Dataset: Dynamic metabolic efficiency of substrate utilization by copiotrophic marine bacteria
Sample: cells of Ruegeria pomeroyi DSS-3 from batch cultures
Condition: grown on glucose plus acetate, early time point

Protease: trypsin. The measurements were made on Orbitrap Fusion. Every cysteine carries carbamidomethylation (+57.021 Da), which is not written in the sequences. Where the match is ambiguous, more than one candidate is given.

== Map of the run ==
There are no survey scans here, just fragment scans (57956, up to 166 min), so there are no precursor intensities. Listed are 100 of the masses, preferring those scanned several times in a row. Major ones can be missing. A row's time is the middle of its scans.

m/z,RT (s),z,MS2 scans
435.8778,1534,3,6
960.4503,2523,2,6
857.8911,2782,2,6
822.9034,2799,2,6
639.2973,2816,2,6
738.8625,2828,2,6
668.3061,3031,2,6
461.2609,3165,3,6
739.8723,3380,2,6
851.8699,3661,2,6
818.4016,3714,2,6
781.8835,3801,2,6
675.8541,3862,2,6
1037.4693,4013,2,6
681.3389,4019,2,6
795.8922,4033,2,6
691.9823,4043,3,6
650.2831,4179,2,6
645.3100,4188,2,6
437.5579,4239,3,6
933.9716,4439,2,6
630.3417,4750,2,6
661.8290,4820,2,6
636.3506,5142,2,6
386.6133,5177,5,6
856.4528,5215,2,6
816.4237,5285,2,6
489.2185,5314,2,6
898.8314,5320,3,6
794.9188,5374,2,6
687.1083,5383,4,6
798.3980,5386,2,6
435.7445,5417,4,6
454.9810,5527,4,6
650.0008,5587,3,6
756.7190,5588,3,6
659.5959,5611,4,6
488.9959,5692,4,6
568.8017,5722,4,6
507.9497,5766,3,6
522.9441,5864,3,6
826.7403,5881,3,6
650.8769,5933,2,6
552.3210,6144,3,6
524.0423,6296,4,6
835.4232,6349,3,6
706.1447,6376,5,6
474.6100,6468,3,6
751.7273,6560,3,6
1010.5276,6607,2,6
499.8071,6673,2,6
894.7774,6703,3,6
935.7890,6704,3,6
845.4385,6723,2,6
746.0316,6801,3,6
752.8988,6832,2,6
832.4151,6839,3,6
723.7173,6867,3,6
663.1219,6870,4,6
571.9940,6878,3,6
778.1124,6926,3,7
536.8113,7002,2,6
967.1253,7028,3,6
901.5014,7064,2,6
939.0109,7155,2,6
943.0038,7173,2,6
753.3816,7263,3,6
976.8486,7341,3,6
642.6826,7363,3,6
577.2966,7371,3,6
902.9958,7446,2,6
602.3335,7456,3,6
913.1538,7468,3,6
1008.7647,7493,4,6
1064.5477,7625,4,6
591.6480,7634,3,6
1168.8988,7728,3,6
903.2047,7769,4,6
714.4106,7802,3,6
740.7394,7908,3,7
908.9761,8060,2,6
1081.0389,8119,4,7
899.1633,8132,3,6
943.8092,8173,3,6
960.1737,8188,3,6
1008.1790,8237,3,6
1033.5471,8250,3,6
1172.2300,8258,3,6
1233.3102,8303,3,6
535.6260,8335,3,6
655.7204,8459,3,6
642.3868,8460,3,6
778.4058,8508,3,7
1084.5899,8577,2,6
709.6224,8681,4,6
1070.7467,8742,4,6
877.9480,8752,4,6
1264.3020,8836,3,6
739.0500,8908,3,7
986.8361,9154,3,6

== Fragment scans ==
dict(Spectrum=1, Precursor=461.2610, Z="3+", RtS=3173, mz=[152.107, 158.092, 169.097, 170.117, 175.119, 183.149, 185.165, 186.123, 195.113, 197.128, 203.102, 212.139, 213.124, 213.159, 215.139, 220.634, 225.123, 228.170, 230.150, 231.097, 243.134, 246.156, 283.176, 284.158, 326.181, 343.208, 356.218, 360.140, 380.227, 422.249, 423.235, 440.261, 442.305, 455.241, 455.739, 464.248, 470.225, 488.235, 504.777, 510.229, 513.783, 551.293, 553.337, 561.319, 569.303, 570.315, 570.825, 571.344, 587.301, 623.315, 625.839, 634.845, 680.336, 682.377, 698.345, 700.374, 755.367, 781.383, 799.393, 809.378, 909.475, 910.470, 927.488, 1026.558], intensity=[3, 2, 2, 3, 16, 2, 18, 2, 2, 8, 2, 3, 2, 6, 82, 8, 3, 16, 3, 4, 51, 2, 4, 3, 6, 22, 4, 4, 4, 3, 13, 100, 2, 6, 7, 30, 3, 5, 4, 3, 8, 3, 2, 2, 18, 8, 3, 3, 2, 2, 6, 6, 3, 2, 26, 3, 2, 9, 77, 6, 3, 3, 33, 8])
Rank 1: LEIVKTEEPPAR
Est. probability: 99%
Protein: Electron transfer flavoprotein subunit beta (etfB, Q5LVI1)
Ions assigned: y1-NH3 (158.09) | PA internal (169.10) | y1 (175.12) | IV-CO internal (185.17) | PP internal (195.11) | TE-CO internal (203.10) | KT-H2O internal (212.14) | IV internal (213.16) | a2 (215.14) | y4++ (220.63) | b2-H2O (225.12) | VK internal (228.17) | KT internal (230.15) | TE internal (231.10) | b2 (243.13) | y2 (246.16) | y3-NH3 (326.18) | y3 (343.21) | b3 (356.22) | TEE internal (360.14) | y4-H2O (422.25) | y4-NH3 (423.24) | y4 (440.26) | IVKT internal (442.31) | y8-H2O++ (455.24) | y8-NH3++ (455.74) | y8++ (464.25) | KTEE internal (488.24) | y9-H2O++ (504.78) | y9++ (513.78) | y5-H2O (551.29) | y10-H2O++ (561.32) | y5 (569.30) | y11-H2O++ (625.84) | y11++ (634.85) | y6-H2O (680.34) | y6 (698.35) | y7-H2O (781.38) | y7 (799.39) | y8-H2O (909.48) | y8-NH3 (910.47) | y8 (927.49) | y9 (1026.56)

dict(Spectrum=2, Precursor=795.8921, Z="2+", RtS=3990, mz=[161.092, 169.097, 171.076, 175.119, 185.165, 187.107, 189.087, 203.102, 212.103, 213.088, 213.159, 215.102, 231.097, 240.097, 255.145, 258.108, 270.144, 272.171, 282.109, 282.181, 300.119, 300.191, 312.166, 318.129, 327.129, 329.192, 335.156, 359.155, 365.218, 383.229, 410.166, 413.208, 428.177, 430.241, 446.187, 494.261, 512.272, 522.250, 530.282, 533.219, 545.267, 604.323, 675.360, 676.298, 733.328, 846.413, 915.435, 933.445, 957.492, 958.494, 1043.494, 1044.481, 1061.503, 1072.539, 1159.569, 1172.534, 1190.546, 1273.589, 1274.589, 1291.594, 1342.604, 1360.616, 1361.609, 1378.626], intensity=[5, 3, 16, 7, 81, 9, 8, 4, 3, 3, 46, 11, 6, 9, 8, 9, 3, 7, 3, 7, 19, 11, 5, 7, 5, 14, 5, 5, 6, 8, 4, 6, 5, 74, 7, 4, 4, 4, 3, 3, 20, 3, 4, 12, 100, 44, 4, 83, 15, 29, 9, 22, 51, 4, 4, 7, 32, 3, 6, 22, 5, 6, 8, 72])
Rank 1: LVSTEQSLGMDTGPR
Est. probability: 99%
Protein: Cytoplasmic protein (SPO3566, Q5LMJ7)
Ions assigned: ST-CO internal (161.09) | VS-H2O internal (169.10) | ST-H2O internal (171.08) | y1 (175.12) | a2 (185.17) | VS internal (187.11) | ST internal (189.09) | TE-CO internal (203.10) | TE-H2O internal (213.09) | b2 (213.16) | TE internal (231.10) | EQ-H2O internal (240.10) | y2-NH3 (255.15) | EQ internal (258.11) | y2 (272.17) | b3-H2O (282.18) | STE-H2O internal (300.12) | b3 (300.19) | y3-NH3 (312.17) | STE internal (318.13) | y3 (329.19) | TEQ internal (359.16) | b4-H2O (383.23) | y4 (430.24) | STEQ internal (446.19) | b5-H2O (512.27) | y10-H2O++ (522.25) | b5 (530.28) | y5 (545.27) | y7 (733.33) | y8 (846.41) | y9-H2O (915.44) | y9 (933.45) | y10-H2O (1043.49) | y10-NH3 (1044.48) | y10 (1061.50) | y11-H2O (1172.53) | y11 (1190.55) | y12-H2O (1273.59) | y12 (1291.59) | y13-H2O (1360.62) | y13-NH3 (1361.61) | y13 (1378.63)

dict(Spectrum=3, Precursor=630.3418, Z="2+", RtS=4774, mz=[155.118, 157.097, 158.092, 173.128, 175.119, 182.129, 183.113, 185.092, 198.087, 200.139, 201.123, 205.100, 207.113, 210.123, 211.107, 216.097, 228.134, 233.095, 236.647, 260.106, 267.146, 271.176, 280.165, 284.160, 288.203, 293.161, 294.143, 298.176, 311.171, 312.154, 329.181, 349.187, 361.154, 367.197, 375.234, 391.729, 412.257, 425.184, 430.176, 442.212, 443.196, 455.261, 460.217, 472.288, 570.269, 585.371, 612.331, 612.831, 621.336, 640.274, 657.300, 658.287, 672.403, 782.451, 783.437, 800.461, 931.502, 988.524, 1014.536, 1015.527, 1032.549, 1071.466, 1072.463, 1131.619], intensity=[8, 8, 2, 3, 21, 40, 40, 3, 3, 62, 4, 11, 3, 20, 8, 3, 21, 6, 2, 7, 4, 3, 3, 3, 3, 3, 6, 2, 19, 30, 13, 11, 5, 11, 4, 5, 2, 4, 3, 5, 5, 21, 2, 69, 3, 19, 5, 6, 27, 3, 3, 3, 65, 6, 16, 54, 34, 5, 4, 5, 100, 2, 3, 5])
Rank 1: QVTMQSLPSIR
Est. probability: 99%
Protein: Tellurite resistance protein (SPO2986, Q5LP64)
Ions assigned: PS-CO internal (157.10) | y1-NH3 (158.09) | VT-CO internal (173.13) | y1 (175.12) | VT-H2O internal (183.11) | PS internal (185.09) | QS-H2O internal (198.09) | a2 (200.14) | VT internal (201.12) | TM-CO internal (205.10) | b2-H2O (210.12) | b2-NH3 (211.11) | QS internal (216.10) | b2 (228.13) | TM internal (233.10) | MQ internal (260.11) | y2-NH3 (271.18) | SLP-H2O internal (280.17) | y2 (288.20) | SLP internal (298.18) | b3-H2O (311.17) | b3-NH3 (312.15) | b3 (329.18) | TMQ internal (361.15) | y3 (375.23) | y7-H2O++ (391.73) | b4-H2O (442.21) | b4-NH3 (443.20) | y4-NH3 (455.26) | b4 (460.22) | y4 (472.29) | b5-H2O (570.27) | y5 (585.37) | parent-H2O++ (621.34) | b6-H2O (657.30) | b6-NH3 (658.29) | y6 (672.40) | y7-H2O (782.45) | y7-NH3 (783.44) | y7 (800.46) | y8 (931.50) | y9-H2O (1014.54) | y9-NH3 (1015.53) | y9 (1032.55) | y10 (1131.62)

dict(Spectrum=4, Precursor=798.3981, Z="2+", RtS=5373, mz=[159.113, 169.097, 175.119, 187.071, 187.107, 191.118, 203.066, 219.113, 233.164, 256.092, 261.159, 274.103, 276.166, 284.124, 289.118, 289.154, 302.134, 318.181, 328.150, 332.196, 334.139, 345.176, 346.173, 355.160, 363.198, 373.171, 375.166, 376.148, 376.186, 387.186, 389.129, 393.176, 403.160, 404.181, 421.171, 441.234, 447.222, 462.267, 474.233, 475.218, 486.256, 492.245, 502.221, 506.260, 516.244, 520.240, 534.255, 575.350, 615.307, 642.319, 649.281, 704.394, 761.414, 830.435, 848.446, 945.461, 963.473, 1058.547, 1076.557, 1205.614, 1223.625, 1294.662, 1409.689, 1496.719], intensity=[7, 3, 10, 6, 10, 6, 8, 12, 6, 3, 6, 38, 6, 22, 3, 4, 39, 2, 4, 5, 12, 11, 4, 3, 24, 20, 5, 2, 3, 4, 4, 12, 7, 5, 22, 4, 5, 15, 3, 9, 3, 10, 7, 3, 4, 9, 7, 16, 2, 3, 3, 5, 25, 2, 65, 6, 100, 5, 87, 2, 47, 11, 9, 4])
Rank 1: VSDAFLDSGEIVSTR
Est. probability: 99%
Protein: Carboxyl-terminal protease family protein (SPO3812, Q5LLV9)
Ions assigned: a2 (159.11) | b2-H2O (169.10) | y1 (175.12) | DA internal (187.07) | b2 (187.11) | AF-CO internal (191.12) | SD internal (203.07) | AF internal (219.11) | FL-CO internal (233.16) | SDA-H2O internal (256.09) | FL internal (261.16) | SDA internal (274.10) | y2 (276.17) | b3-H2O (284.12) | b3 (302.13) | AFL internal (332.20) | DAF internal (334.14) | a4 (345.18) | y3-NH3 (346.17) | b4-H2O (355.16) | y3 (363.20) | b4 (373.17) | FLD internal (376.19) | SGEI internal (387.19) | DSGE internal (389.13) | SDAF internal (421.17) | DAFL internal (447.22) | y4 (462.27) | a5 (492.25) | b5 (520.24) | y5 (575.35) | b6-H2O (615.31) | y6 (704.39) | y7 (761.41) | y8-H2O (830.44) | y8 (848.45) | y9-H2O (945.46) | y9 (963.47) | y10-H2O (1058.55) | y10 (1076.56) | y11-H2O (1205.61) | y11 (1223.63) | y12 (1294.66) | y13 (1409.69) | y14 (1496.72)

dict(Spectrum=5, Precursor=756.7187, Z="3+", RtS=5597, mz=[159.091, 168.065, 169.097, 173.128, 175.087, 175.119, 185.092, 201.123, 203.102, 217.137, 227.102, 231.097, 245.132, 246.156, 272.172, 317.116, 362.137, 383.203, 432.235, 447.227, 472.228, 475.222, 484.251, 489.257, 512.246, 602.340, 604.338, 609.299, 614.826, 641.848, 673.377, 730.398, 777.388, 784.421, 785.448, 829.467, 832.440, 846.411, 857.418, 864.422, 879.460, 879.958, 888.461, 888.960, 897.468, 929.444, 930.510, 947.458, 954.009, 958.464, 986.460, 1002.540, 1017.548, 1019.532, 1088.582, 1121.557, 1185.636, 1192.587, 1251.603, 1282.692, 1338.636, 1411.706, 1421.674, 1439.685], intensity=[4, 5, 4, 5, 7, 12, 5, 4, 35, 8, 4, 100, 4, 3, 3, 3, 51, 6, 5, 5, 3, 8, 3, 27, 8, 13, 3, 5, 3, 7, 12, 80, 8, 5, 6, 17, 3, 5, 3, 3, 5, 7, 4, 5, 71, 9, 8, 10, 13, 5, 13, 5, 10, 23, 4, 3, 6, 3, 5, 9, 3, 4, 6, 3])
Rank 1: TEMLPEREPPASTVGALGWAR
Est. probability: 99%
Protein: Glutamate/glutamine/aspartate/asparagine ABC transporter, permease protein (SPO0521, Q5LW22)
Ions assigned: immonium W (159.09) | PA internal (169.10) | TV-CO internal (173.13) | y1 (175.12) | TV internal (201.12) | a2 (203.10) | PE internal (227.10) | b2 (231.10) | y4++ (245.13) | y2 (246.16) | b3 (362.14) | PER internal (383.20) | y3 (432.24) | a4 (447.23) | y4-NH3 (472.23) | b4 (475.22) | y4 (489.26) | PERE internal (512.25) | y5 (602.34) | PEREP internal (609.30) | y13++ (641.85) | y6 (673.38) | y7 (730.40) | y15++ (784.42) | y8 (829.47) | b7 (857.42) | y17-H2O++ (888.46) | y17-NH3++ (888.96) | y17++ (897.47) | y9 (930.51) | y18++ (954.01) | a8 (958.46) | b8 (986.46) | y10 (1017.55) | y19++ (1019.53) | y11 (1088.58) | y12 (1185.64) | b11 (1251.60) | y13 (1282.69) | b12 (1338.64) | b13-H2O (1421.67) | b13 (1439.69)

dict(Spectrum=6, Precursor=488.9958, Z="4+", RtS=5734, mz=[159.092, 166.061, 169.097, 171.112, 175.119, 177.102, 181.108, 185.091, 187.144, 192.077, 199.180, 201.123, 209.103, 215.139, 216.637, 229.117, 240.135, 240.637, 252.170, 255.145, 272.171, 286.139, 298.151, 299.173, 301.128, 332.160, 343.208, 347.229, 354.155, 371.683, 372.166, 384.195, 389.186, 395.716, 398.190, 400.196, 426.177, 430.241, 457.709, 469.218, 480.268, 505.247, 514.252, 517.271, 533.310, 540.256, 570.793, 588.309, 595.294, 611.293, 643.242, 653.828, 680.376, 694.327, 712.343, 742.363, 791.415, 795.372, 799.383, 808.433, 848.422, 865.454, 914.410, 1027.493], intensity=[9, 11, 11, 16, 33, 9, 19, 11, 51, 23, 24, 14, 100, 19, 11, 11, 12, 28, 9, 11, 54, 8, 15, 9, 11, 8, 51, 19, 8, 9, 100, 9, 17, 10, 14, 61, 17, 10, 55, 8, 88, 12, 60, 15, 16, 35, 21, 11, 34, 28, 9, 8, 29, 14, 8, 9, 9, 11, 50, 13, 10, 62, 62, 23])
Rank 1: AHYPAATTLLDGFDHAPR
Est. probability: 99%
Protein: ATPase AAA-type core domain-containing protein (SPO3323, Q5LN89)
Ions assigned: PA internal (169.10) | y1 (175.12) | a2 (181.11) | TL-CO internal (187.14) | LD-CO internal (201.12) | b2 (209.10) | TL internal (215.14) | LD internal (229.12) | PAA internal (240.14) | y4++ (240.64) | y2-NH3 (255.15) | y2 (272.17) | LDG internal (286.14) | y5++ (298.15) | HY internal (301.13) | YPA internal (332.16) | y3 (343.21) | b3-H2O (354.16) | y6++ (371.68) | b3 (372.17) | b8-H2O++ (398.19) | y7++ (400.20) | y8++ (457.71) | b4 (469.22) | y4 (480.27) | y9-H2O++ (505.25) | y9++ (514.25) | b5 (540.26) | y10++ (570.79) | y5 (595.29) | b6 (611.29) | b7-H2O (694.33) | b7 (712.34) | y6 (742.36) | b8-H2O (795.37) | y7 (799.38) | y8 (914.41) | y9 (1027.49)

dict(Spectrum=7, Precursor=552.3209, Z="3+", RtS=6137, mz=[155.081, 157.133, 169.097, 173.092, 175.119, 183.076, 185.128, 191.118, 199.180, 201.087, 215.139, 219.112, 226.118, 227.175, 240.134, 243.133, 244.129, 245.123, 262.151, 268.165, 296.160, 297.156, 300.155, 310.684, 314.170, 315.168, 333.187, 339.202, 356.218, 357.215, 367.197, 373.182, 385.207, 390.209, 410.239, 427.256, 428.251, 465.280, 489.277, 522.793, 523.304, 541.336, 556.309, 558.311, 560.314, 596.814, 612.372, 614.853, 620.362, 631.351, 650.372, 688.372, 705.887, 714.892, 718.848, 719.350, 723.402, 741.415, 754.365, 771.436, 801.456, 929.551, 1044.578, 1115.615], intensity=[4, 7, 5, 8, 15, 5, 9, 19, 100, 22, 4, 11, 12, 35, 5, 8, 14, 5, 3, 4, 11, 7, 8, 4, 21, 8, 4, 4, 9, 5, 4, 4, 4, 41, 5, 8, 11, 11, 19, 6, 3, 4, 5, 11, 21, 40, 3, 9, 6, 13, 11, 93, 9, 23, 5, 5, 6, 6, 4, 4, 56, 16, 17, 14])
Rank 1: LIEALADKLGAAVGASR
Est. probability: 99%
Protein: Electron transfer flavoprotein subunit alpha (etfA, Q5LVI2)
Ions assigned: AL-CO internal (157.13) | EA-CO internal (173.09) | y1 (175.12) | EA-H2O internal (183.08) | AL internal (185.13) | a2 (199.18) | EA internal (201.09) | IE-CO internal (215.14) | b2 (227.18) | IE internal (243.13) | DK internal (244.13) | y2-NH3 (245.12) | y2 (262.15) | IEA-H2O internal (296.16) | LAD internal (300.16) | IEA internal (314.17) | ADK internal (315.17) | y3 (333.19) | b3 (356.22) | DKL internal (357.22) | y4-NH3 (373.18) | EALA internal (385.21) | y4 (390.21) | b4 (427.26) | LADK internal (428.25) | y10++ (465.28) | y5 (489.28) | y11++ (522.79) | y12++ (558.31) | y6 (560.31) | y13++ (614.85) | y7 (631.35) | y14++ (650.37) | y8 (688.37) | y15-H2O++ (705.89) | y15++ (714.89) | y16++ (771.44) | y9 (801.46) | y10 (929.55) | y11 (1044.58) | y12 (1115.62)

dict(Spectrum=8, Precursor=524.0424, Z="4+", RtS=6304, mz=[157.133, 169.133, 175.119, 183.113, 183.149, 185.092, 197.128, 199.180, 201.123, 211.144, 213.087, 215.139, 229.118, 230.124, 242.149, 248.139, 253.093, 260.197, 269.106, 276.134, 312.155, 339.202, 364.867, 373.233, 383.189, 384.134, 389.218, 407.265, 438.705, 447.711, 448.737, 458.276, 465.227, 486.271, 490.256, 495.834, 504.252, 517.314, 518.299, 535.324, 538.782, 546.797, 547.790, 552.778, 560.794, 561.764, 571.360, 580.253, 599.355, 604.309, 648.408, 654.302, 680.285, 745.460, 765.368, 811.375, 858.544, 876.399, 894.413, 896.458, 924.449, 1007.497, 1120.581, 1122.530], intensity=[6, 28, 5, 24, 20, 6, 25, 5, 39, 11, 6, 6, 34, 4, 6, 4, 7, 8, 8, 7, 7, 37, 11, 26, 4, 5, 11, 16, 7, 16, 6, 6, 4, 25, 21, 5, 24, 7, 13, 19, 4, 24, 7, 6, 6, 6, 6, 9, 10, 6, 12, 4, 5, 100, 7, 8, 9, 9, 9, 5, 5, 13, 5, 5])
Rank 1: IDPVMHDGKEIIPIQFLK
Est. probability: 90%
Protein: Saccharopine dehydrogenase (SPO0601, Q5LVU4)
Ions assigned: a2 (201.12) | b2 (229.12) | y2 (260.20) | DPV internal (312.16) | PIQ internal (339.20) | y6++ (373.23) | MHD internal (384.13) | IQF internal (389.22) | y3 (407.27) | PVMH internal (465.23) | PIQF internal (486.27) | y4-H2O (517.31) | y4-NH3 (518.30) | y4 (535.32) | b10++ (561.76) | PVMHD internal (580.25) | PIQFL internal (599.36) | y5 (648.41) | y6 (745.46) | y7 (858.54) | b10 (1122.53)

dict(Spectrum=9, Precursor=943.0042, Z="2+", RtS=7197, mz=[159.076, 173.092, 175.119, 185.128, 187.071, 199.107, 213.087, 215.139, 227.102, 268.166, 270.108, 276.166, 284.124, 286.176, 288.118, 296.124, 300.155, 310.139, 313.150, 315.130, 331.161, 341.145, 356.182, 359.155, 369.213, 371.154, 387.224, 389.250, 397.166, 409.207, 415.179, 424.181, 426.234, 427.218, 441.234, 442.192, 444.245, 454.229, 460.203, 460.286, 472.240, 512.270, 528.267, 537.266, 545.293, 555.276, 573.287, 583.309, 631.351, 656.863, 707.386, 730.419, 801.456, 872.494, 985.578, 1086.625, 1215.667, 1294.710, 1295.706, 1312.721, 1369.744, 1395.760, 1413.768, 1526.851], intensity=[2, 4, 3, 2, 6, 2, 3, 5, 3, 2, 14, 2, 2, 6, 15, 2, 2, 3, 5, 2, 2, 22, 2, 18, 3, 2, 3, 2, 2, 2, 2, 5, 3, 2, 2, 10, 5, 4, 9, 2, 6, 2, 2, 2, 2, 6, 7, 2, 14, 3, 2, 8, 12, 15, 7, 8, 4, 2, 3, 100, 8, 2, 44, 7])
Rank 1: GETAITPETLAAVGNALTR
Est. probability: 99%
Protein: 2-oxoglutarate dehydrogenase E1 component (sucA, Q5LXC7)
Ions assigned: a2 (159.08) | TA internal (173.09) | y1 (175.12) | AI internal (185.13) | b2 (187.07) | TP internal (199.11) | IT internal (215.14) | PE internal (227.10) | TAI-H2O internal (268.17) | b3-H2O (270.11) | y2 (276.17) | TAI internal (286.18) | b3 (288.12) | a4 (331.16) | b4-H2O (341.15) | b4 (359.16) | TAIT internal (387.22) | y3 (389.25) | ITPE internal (441.23) | a5 (444.25) | b5-H2O (454.23) | y4 (460.29) | b5 (472.24) | PETLA internal (512.27) | a6 (545.29) | b6-H2O (555.28) | b6 (573.29) | PETLAA internal (583.31) | y6 (631.35) | y13++ (656.86) | y14++ (707.39) | y7 (730.42) | y8 (801.46) | y9 (872.49) | y10 (985.58) | y11 (1086.63) | y12 (1215.67) | y13-H2O (1294.71) | y13-H2O M+1 (1295.71) | y13 (1312.72) | y14-H2O (1395.76) | y14 (1413.77) | y15 (1526.85)

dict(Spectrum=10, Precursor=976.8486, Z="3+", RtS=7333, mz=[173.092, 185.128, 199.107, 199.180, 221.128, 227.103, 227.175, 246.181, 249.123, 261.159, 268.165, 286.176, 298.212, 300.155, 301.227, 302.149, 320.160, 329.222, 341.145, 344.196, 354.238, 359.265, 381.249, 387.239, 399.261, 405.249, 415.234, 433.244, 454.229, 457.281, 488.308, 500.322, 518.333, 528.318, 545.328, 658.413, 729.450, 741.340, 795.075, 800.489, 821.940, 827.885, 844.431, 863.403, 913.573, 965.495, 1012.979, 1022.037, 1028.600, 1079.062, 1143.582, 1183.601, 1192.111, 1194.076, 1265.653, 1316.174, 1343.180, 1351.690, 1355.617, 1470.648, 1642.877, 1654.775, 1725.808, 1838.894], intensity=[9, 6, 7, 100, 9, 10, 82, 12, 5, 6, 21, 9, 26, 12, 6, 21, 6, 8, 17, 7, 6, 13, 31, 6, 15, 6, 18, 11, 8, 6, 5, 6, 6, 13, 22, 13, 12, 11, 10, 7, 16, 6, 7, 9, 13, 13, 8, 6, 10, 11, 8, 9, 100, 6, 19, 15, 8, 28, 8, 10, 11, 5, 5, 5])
Rank 1: IIATFPENLTADQRQSDDLAALGELVK
Est. probability: 99%
Protein: Isocitrate dehydrogenase [NADP] (icd, Q5LKR6)
Ions assigned: AT internal (173.09) | IA internal (185.13) | PE-CO internal (199.11) | a2 (199.18) | TF-CO internal (221.13) | PE internal (227.10) | b2 (227.18) | y2 (246.18) | TF internal (249.12) | IAT-H2O internal (268.17) | IAT internal (286.18) | b3 (298.21) | DLA internal (300.16) | ATF-H2O internal (302.15) | ATF internal (320.16) | PEN internal (341.15) | y3 (359.27) | b4-H2O (381.25) | b4 (399.26) | IATF internal (433.24) | PENL internal (454.23) | y4 (488.31) | b5-H2O (528.32) | y5 (545.33) | y6 (658.41) | y7 (729.45) | y8 (800.49) | y15++ (821.94) | y9 (913.57) | y18++ (965.50) | y19++ (1022.04) | y10 (1028.60) | y20++ (1079.06) | y21++ (1143.58) | b22-H2O++ (1183.60) | y22++ (1192.11) | y23++ (1265.65) | y24++ (1316.17) | y25-NH3++ (1343.18) | y25++ (1351.69) | y15 (1642.88)

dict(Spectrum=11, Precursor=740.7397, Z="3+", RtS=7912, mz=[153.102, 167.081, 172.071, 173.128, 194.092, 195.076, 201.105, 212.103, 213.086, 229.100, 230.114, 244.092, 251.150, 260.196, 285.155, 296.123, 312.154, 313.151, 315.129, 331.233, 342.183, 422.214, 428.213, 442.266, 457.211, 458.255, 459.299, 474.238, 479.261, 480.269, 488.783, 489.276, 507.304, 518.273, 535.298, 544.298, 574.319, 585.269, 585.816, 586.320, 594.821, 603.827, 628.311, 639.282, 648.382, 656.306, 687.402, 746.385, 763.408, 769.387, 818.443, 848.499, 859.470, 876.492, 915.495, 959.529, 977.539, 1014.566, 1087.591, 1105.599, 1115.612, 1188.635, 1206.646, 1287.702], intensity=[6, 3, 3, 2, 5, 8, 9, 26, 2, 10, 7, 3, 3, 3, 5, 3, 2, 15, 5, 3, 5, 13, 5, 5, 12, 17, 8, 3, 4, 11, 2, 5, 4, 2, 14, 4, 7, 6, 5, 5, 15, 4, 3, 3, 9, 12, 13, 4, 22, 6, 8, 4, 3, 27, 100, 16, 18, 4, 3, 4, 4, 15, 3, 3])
Rank 1: NGIHILDLTQTVPMLDQALK
Est. probability: 99%
Protein: Small ribosomal subunit protein uS2 (rpsB, Q5LRZ4)
Ions assigned: b2 (172.07) | PM-CO internal (201.11) | TQ-H2O internal (212.10) | PM internal (229.10) | TQ internal (230.11) | DQ internal (244.09) | IH internal (251.15) | y2 (260.20) | b3 (285.16) | DQA internal (315.13) | y3 (331.23) | PML internal (342.18) | b4 (422.21) | LDQA internal (428.21) | y4-NH3 (442.27) | PMLD internal (457.21) | y8++ (458.26) | HILD internal (479.26) | b9-H2O++ (480.27) | b9++ (489.28) | a5 (507.30) | b5-NH3 (518.27) | b5 (535.30) | b10-H2O++ (544.30) | y5 (574.32) | PMLDQ internal (585.27) | b11-H2O++ (594.82) | b11++ (603.83) | b6 (648.38) | PMLDQA internal (656.31) | y6 (687.40) | b7-NH3 (746.39) | b7 (763.41) | y7 (818.44) | a8 (848.50) | b8-NH3 (859.47) | b8 (876.49) | y8 (915.50) | b9-H2O (959.53) | b9 (977.54) | y9 (1014.57) | b10-H2O (1087.59) | b10 (1105.60) | y10 (1115.61) | b11-H2O (1188.64) | b11 (1206.65) | b12-H2O (1287.70)

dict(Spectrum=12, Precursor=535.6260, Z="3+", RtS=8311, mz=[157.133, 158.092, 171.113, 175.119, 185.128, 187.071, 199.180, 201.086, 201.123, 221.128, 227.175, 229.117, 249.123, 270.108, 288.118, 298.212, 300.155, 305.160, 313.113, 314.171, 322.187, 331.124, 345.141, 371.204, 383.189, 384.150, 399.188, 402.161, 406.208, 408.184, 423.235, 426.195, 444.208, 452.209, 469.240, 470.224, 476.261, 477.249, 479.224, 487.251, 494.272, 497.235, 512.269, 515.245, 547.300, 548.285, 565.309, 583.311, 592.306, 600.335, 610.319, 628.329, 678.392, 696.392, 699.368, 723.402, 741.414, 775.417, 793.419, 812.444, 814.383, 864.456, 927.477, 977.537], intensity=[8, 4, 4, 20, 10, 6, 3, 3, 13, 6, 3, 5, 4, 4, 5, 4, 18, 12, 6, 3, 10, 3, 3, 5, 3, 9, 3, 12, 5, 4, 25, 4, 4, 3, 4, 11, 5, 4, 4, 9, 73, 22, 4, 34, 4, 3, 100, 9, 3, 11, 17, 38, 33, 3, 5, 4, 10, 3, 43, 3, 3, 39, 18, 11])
Rank 1: IGGSEALLADLAATFR
Est. probability: 99%
Protein: Phosphoribosylformylglycinamidine synthase subunit PurL (purL, Q5LS98)
Ions assigned: AL-CO internal (157.13) | y1-NH3 (158.09) | b2 (171.11) | y1 (175.12) | AL internal (185.13) | AD internal (187.07) | LL-CO internal (199.18) | EA internal (201.09) | DL-CO internal (201.12) | TF-CO internal (221.13) | LL internal (227.18) | DL internal (229.12) | TF internal (249.12) | SEA-H2O internal (270.11) | SEA internal (288.12) | ALL internal (298.21) | LAD internal (300.16) | y2-NH3 (305.16) | EAL internal (314.17) | y2 (322.19) | GGSE internal (331.12) | GSEA internal (345.14) | y3-NH3 (406.21) | y3 (423.24) | b5-H2O (426.20) | b5 (444.21) | y4-H2O (476.26) | y4-NH3 (477.25) | a6 (487.25) | y4 (494.27) | b6-H2O (497.24) | b6 (515.25) | y5-H2O (547.30) | y5-NH3 (548.29) | y5 (565.31) | a7 (600.34) | b7-H2O (610.32) | b7 (628.33) | y6 (678.39) | b8-H2O (723.40) | b8 (741.41) | y7 (793.42) | b9 (812.44) | y8 (864.46) | b10 (927.48) | y9 (977.54)

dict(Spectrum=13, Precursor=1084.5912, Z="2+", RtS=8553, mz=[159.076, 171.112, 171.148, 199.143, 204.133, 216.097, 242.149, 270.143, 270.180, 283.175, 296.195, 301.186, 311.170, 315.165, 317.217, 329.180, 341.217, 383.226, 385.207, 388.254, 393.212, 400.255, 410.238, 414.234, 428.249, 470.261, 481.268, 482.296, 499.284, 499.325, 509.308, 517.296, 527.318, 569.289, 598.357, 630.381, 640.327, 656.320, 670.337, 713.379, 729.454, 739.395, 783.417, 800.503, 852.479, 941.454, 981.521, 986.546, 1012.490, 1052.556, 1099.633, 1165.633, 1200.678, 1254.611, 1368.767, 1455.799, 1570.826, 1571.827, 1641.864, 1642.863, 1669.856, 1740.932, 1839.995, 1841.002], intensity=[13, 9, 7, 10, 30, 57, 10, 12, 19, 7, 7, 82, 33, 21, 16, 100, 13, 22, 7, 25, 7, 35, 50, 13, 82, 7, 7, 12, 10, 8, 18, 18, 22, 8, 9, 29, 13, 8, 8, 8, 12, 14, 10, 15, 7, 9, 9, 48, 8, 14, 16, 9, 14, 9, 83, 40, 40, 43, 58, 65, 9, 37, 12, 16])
Rank 1: SAGIVVADSPATLGEAVLEAIGK
Est. probability: 99%
Protein: Succinate--CoA ligase [ADP-forming] subunit alpha (sucD, Q5LXC5)
Ions assigned: b2 (159.08) | GI internal (171.11) | VV-CO internal (171.15) | VV internal (199.14) | y2 (204.13) | b3 (216.10) | AGI internal (242.15) | PAT internal (270.14) | GIV internal (270.18) | a4 (301.19) | b4-H2O (311.17) | y3 (317.22) | b4 (329.18) | AGIV internal (341.22) | PATL internal (383.23) | VVAD internal (385.21) | y4 (388.25) | a5 (400.26) | b5-H2O (410.24) | b5 (428.25) | y5-H2O (499.28) | a6 (499.33) | b6-H2O (509.31) | y5 (517.30) | b6 (527.32) | PATLGE internal (569.29) | b7 (598.36) | y6 (630.38) | b8 (713.38) | y7 (729.45) | y10 (986.55) | y11 (1099.63) | y12 (1200.68) | y14 (1368.77) | y15 (1455.80) | y16 (1570.83) | y16 M+1 (1571.83) | y17 (1641.86) | y17 M+1 (1642.86) | y18 (1740.93) | y19 (1840.00) | y19 M+1 (1841.00)

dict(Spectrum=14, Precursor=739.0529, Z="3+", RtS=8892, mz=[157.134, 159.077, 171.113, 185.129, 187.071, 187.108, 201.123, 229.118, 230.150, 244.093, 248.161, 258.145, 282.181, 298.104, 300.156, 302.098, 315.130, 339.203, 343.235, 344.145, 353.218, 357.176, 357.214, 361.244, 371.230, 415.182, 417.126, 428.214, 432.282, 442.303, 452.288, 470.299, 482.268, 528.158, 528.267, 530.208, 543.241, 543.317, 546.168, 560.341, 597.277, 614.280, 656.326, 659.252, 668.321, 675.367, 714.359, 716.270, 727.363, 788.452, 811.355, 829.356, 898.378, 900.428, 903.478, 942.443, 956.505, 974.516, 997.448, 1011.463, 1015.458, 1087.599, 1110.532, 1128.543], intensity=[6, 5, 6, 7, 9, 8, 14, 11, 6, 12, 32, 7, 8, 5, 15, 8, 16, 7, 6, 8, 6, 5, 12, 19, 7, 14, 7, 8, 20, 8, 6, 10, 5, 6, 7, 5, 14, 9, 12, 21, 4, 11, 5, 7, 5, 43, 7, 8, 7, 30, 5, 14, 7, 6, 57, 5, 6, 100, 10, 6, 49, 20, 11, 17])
Rank 1: VSIGIEDADDLIADLDQALTK
Est. probability: 99%
Protein: O-acetylhomoserine aminocarboxypropyltransferase (SPO1431, Q5LTI3)
Ions assigned: IA-CO internal (157.13) | DA-CO internal (159.08) | IG internal (171.11) | IA internal (185.13) | DA internal (187.07) | b2 (187.11) | SI internal (201.12) | DL internal (229.12) | y2-H2O (230.15) | DQ internal (244.09) | y2 (248.16) | SIG internal (258.15) | b3-H2O (282.18) | GIE internal (300.16) | DAD internal (302.10) | DQA internal (315.13) | b4-H2O (339.20) | y3-H2O (343.24) | DDL internal (344.15) | LDQ internal (357.18) | b4 (357.21) | y3 (361.24) | SIGI internal (371.23) | GIED internal (415.18) | DADD internal (417.13) | LDQA internal (428.21) | y4 (432.28) | a5 (442.30) | b5-H2O (452.29) | b5 (470.30) | y5-NH3 (543.32) | y5 (560.34) | y6 (675.37) | y7 (788.45) | b9 (900.43) | y8 (903.48) | y9-H2O (956.51) | y9 (974.52) | b10-H2O (997.45) | b10 (1015.46) | y10 (1087.60) | b11-H2O (1110.53) | b11 (1128.54)

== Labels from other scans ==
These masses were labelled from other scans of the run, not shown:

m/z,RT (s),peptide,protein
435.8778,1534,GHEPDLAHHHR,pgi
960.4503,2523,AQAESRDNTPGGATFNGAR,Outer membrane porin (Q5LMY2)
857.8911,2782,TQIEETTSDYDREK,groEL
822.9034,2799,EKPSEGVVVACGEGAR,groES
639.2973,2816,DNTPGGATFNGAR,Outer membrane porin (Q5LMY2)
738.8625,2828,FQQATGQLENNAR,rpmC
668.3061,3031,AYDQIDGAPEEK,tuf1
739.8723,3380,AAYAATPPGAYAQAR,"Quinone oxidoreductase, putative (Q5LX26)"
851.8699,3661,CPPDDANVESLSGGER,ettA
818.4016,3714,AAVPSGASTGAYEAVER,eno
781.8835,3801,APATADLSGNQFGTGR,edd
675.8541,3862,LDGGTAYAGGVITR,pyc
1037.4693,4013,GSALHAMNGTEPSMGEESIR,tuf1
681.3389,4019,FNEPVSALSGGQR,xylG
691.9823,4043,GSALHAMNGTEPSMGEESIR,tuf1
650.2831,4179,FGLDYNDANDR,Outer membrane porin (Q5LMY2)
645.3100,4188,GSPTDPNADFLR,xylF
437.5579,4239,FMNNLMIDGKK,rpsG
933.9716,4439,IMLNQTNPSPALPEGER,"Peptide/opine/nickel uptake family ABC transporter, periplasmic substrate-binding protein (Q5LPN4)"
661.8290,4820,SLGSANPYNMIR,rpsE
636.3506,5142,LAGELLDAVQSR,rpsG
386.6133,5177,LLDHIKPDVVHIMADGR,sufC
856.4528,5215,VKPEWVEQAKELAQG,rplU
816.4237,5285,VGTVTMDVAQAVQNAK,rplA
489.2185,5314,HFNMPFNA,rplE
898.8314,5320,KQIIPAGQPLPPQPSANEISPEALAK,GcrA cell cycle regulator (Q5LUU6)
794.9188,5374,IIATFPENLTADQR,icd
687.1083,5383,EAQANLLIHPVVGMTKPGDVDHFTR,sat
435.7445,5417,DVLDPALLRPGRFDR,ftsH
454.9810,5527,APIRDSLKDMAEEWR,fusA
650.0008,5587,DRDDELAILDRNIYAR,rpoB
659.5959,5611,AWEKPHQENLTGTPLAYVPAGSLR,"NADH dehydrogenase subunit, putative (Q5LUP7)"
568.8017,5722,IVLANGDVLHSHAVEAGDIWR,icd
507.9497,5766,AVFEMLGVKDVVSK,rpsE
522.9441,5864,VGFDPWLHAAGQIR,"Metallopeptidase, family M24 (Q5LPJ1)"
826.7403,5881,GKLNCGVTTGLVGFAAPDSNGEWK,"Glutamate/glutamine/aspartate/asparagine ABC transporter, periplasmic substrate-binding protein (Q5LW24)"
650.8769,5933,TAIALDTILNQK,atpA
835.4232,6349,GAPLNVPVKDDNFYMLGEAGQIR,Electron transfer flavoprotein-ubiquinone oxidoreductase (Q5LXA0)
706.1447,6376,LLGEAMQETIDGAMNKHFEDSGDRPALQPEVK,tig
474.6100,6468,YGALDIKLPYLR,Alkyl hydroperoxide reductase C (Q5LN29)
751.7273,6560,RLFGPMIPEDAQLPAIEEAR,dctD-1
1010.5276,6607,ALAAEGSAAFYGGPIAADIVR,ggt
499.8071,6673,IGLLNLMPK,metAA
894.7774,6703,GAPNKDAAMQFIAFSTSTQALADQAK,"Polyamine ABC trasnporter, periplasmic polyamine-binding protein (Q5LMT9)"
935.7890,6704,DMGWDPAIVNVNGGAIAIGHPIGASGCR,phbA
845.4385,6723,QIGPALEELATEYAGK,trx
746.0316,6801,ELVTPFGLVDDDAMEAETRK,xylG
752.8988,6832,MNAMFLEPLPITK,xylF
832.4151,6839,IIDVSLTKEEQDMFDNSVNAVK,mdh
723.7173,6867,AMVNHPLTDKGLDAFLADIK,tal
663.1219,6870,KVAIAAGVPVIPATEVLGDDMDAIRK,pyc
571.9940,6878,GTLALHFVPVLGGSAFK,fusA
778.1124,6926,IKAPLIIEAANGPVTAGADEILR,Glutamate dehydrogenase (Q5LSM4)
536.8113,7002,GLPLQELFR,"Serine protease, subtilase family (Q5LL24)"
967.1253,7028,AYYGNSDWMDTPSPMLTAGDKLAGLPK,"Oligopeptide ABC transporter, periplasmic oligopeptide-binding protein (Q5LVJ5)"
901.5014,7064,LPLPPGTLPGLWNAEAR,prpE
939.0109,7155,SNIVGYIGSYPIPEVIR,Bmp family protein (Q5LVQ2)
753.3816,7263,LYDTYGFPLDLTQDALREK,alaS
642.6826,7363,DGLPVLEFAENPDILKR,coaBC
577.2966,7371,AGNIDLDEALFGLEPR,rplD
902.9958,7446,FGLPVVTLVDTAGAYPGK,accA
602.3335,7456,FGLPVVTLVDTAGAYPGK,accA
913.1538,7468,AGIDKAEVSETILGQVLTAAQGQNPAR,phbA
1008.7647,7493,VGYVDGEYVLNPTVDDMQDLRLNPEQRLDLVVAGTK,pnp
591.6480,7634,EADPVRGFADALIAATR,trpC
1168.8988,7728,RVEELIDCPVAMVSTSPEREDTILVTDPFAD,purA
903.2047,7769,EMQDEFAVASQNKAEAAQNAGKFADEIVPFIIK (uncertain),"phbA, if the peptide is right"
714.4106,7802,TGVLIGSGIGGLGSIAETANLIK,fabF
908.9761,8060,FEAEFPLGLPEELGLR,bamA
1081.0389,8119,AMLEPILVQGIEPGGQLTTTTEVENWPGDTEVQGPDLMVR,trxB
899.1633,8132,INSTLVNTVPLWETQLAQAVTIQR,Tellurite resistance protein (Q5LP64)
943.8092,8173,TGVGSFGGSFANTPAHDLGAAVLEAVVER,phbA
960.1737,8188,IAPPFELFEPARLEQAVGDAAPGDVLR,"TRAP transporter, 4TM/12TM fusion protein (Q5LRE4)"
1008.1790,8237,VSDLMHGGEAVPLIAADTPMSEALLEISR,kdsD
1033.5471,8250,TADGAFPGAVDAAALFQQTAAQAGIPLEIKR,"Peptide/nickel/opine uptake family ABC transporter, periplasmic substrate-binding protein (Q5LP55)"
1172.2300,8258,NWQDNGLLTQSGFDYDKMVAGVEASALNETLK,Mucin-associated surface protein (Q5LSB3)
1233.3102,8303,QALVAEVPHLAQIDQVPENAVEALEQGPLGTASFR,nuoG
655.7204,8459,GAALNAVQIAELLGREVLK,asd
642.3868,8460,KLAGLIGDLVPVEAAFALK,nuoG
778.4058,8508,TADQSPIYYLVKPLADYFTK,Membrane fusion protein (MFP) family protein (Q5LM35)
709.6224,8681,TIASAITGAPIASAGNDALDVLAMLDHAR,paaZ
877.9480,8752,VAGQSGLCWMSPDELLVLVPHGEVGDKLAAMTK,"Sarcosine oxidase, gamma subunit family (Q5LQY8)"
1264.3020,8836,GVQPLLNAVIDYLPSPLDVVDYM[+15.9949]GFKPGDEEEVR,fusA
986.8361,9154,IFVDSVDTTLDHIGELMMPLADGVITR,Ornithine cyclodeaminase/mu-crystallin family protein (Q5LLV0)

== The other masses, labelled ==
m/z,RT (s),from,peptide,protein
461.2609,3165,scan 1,LEIVKTEEPPAR,etfB
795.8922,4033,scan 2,LVSTEQSLGMDTGPR,Cytoplasmic protein (Q5LMJ7)
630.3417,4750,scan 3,QVTMQSLPSIR,Tellurite resistance protein (Q5LP64)
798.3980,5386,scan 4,VSDAFLDSGEIVSTR,Carboxyl-terminal protease family protein (Q5LLV9)
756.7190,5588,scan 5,TEMLPEREPPASTVGALGWAR,"Glutamate/glutamine/aspartate/asparagine ABC transporter, permease protein (Q5LW22)"
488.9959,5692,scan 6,AHYPAATTLLDGFDHAPR,ATPase AAA-type core domain-containing protein (Q5LN89)
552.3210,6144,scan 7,LIEALADKLGAAVGASR,etfA
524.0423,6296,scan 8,IDPVMHDGKEIIPIQFLK,Saccharopine dehydrogenase (Q5LVU4)
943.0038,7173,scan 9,GETAITPETLAAVGNALTR,sucA
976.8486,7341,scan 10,IIATFPENLTADQRQSDDLAALGELVK,icd
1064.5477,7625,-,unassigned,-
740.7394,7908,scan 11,NGIHILDLTQTVPMLDQALK,rpsB
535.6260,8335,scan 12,IGGSEALLADLAATFR,purL
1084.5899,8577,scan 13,SAGIVVADSPATLGEAVLEAIGK,sucD
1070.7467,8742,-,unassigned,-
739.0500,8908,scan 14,VSIGIEDADDLIADLDQALTK,O-acetylhomoserine aminocarboxypropyltransferase (Q5LTI3)

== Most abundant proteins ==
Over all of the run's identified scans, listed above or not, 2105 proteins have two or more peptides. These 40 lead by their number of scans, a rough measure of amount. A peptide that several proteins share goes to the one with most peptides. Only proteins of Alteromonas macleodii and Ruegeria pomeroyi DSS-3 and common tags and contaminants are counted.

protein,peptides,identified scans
"Chaperonin GroEL (groEL, Q5LV15)",55,1045
"D-xylose-binding periplasmic protein (xylF, Q5LV41)",18,796
"Elongation factor Tu (tuf1, Q5LMR5)",32,514
"Outer membrane porin (SPO3430, Q5LMY2)",20,440
"DNA-directed RNA polymerase subunit beta (rpoB, Q5LMQ5)",83,364
"Glutamate/glutamine/aspartate/asparagine ABC transporter, periplasmic substrate-binding protein (SPO0519, Q5LW24)",19,357
"Acetyl-CoA acetyltransferase (phbA, Q5LXA8)",26,326
"Isocitrate dehydrogenase [NADP] (icd, Q5LKR6)",49,296
"Malate dehydrogenase (mdh, Q5LXE1)",25,294
"Trigger factor (tig, Q5LR43)",39,286
"Chaperone protein DnaK (dnaK, Q5LWJ6)",52,285
"DNA-directed RNA polymerase subunit beta' (rpoC, Q5LMQ6)",73,281
"Pyruvate carboxylase (pyc, Q5LU87)",56,273
"Polyribonucleotide nucleotidyltransferase (pnp, Q5LN23)",53,263
"Bacterial extracellular solute-binding protein, family 7 (SPO2573, Q5LQB9)",19,261
"ATP synthase subunit alpha (atpA, Q5LNN9)",33,239
"Peptide/opine/nickel uptake family ABC transporter, periplasmic substrate-binding protein (SPO2814, Q5LPN4)",31,233
"Elongation factor G (fusA, Q5LMR4)",43,222
"Elongation factor Ts (tsf, Q5LRZ5)",26,192
"Electron transfer flavoprotein subunit alpha (etfA, Q5LVI2)",10,192
"Pyruvate kinase (pyk, Q5LMG3)",23,189
"Aspartate-semialdehyde dehydrogenase (asd, Q5LM52)",28,182
"Alkyl hydroperoxide reductase C (SPO3383, Q5LN29)",17,182
"Glutamate dehydrogenase (SPO1743, Q5LSM4)",39,180
"ATP synthase subunit beta (atpD, Q5LNP1)",24,179
"30S ribosomal protein S1 (rpsA, Q5LVA0)",32,175
"Large ribosomal subunit protein bL9 (rplI, Q5LR48)",14,163
"NADH-quinone oxidoreductase (nuoG, Q5LPS5)",30,162
"C4-dicarboxylate transport transcriptional regulatory protein DctD (dctD-1, Q5LS76)",34,158
"Aconitate hydratase (acnA, Q5LR20)",34,155
"Large ribosomal subunit protein uL2 (rplB, Q5LW59)",18,155
"OmpA domain protein (SPO3576, Q5LMI7)",15,150
"Carbamoyl phosphate synthase large chain (carB, Q5LUX9)",50,148
"Cysteine synthase B (cysK, Q5LR83)",18,145
"Alanine--tRNA ligase (alaS, Q5LRU1)",45,143
"Catalase-peroxidase (katG, Q5LLG6)",27,139
"TRAP transporter solute receptor, TAXI family (SPO2187, Q5LRE3)",20,138
"Crotonyl-CoA reductase (ccrA, Q5LXF6)",19,134
"2-oxoglutarate dehydrogenase E1 component (sucA, Q5LXC7)",39,133
"Translation initiation factor IF-2 (infB, Q5LWL4)",36,133

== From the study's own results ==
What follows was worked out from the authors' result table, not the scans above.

# Late versus early growth of Ruegeria pomeroyi DSS-3 on glucose plus acetate

Ruegeria pomeroyi DSS-3, a marine Roseobacter, was grown in batch culture on a mixture of glucose and acetate. Whole-cell proteomes were compared between an early and a late point in the growth cycle. As a batch culture ages, its substrates are drawn down and cells may shift from one carbon source to another and approach stationary phase.

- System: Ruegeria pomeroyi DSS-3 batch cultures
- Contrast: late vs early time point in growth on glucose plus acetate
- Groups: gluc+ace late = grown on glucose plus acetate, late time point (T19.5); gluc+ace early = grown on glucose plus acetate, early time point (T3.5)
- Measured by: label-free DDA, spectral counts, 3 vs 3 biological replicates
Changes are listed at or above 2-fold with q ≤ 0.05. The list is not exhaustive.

Of 2515 proteins compared, 15 were higher and 25 lower in “gluc+ace late” than in “gluc+ace early”.

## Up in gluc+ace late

| gene or accession | protein | fold | replicates agreeing |
| --- | --- | --- | --- |
| SPO0368 | Methylmalonyl-CoA mutase | 20-fold | 3/3 |
| SPO1514 | Uncharacterized protein | 13-fold | 3/3 |
| SPO0112 | Poly(3-hydroxyalkanoate) polymerase family protein | 11-fold | 3/3 |
| SPO3667 |  | 9.1-fold | 3/3 |
| SPO0830 | Xanthine dehydrogenase family protein, small/large subunits | 8.6-fold | 3/3 |
| SPO0362 | Type I secretion target repeat protein | 6.7-fold | 3/3 |
| SPO1508 | Quinoprotein ethanol dehydrogenase | 6.4-fold | 3/3 |
| SPO0235 |  | 6.3-fold | 3/3 |
| SPOA0345 | Oxidoreductase, aldo/keto reductase family | 6.1-fold | 3/3 |
| SPO3287 | Ferric iron ABC transporter, periplasmic ferric iron-binding protein | 5.9-fold | 3/3 |
| SPO3661 | Allophanate hydrolase family protein | 5.3-fold | 3/3 |
| SPO3666 | Oxidoreductase, FAD-binding protein | 5.2-fold | 3/3 |
| SPO3665 | Bacterial extracellular solute-binding protein, family 7 | 2.7-fold | 3/3 |
| SPO0693 | Isobutyryl-CoA dehydrogenase | 2.1-fold | 3/3 |

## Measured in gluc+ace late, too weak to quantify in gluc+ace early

| gene | description | replicates detected |
| --- | --- | --- |
| pqqE | PqqA peptide cyclase | 3/3 |

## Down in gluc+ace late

| id | protein | fold | replicates agreeing |
| --- | --- | --- | --- |
| SPO3364 |  | 20-fold | 3/3 |
| SPO3366 |  | 17-fold | 3/3 |
| SPO1796 | Formate dehydrogenase, alpha subunit, putative | 16-fold | 3/3 |
| SPO0861 |  | 11-fold | 3/3 |
| SPO3365 |  | 11-fold | 3/3 |
| SPO3291 | Branched-chain amino acid ABC transporter, periplasmic branched-chain amino acid binding protein, putative | 11-fold | 3/3 |
| SPO1795 | Formate dehydrogenase, iron-sulfur subunit, putative | 10-fold | 3/3 |
| SPO2433 | TRAP dicarboxylate transporter, DctP subunit, putative | 7.4-fold | 3/3 |
| SPO1565 | Citrate lyase, putative | 6.9-fold | 3/3 |
| SPO3296 | AMP-binding enzyme | 5.5-fold | 3/3 |
| SPO3842 | Rubrerythrin diiron-binding domain-containing protein | 5.5-fold | 3/3 |
| SPO2099 |  | 4.7-fold | 3/3 |
| SPO3016 |  | 4.3-fold | 3/3 |
| SPO0701 |  | 4.1-fold | 3/3 |
| SPO1001 |  | 4-fold | 3/3 |
| SPO1438 | Uncharacterized protein | 4-fold | 3/3 |
| SPO1846 | Branched-chain amino acid ABC transporter, periplasmic substrate-binding protein | 2.9-fold | 3/3 |
| SPO3693 | TRAP dicarboxylate transporter, DctP subunit | 2.9-fold | 3/3 |
| SPO3705 | Branched-chain amino acid ABC transporter, periplasmic branched-chain amino acid-binding protein | 2.5-fold | 3/3 |
| SPO2499 | Uncharacterized protein | 2.4-fold | 3/3 |
| SPO1873 | Pyruvate ferredoxin/flavodoxin oxidoreductase family protein | 2.3-fold | 3/3 |
| SPO0719 |  | 2-fold | 3/3 |

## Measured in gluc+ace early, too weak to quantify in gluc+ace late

| gene | name | replicates detected |
| --- | --- | --- |
| SPO0157 | TROVE domain protein | 3/3 |
| SPO1062 | LysM domain protein | 3/3 |
| SPO1862 | MetFprotein-like protein | 3/3 |

Methylmalonyl-CoA mutase, which acts in the ethylmalonyl-CoA route this bacterium uses to assimilate acetate, rises about 20-fold late in growth. A poly(3-hydroxyalkanoate) polymerase-family protein, linked to carbon storage, rises about 11-fold. Formate dehydrogenase subunits and several periplasmic substrate-binding proteins of transporters fall sharply.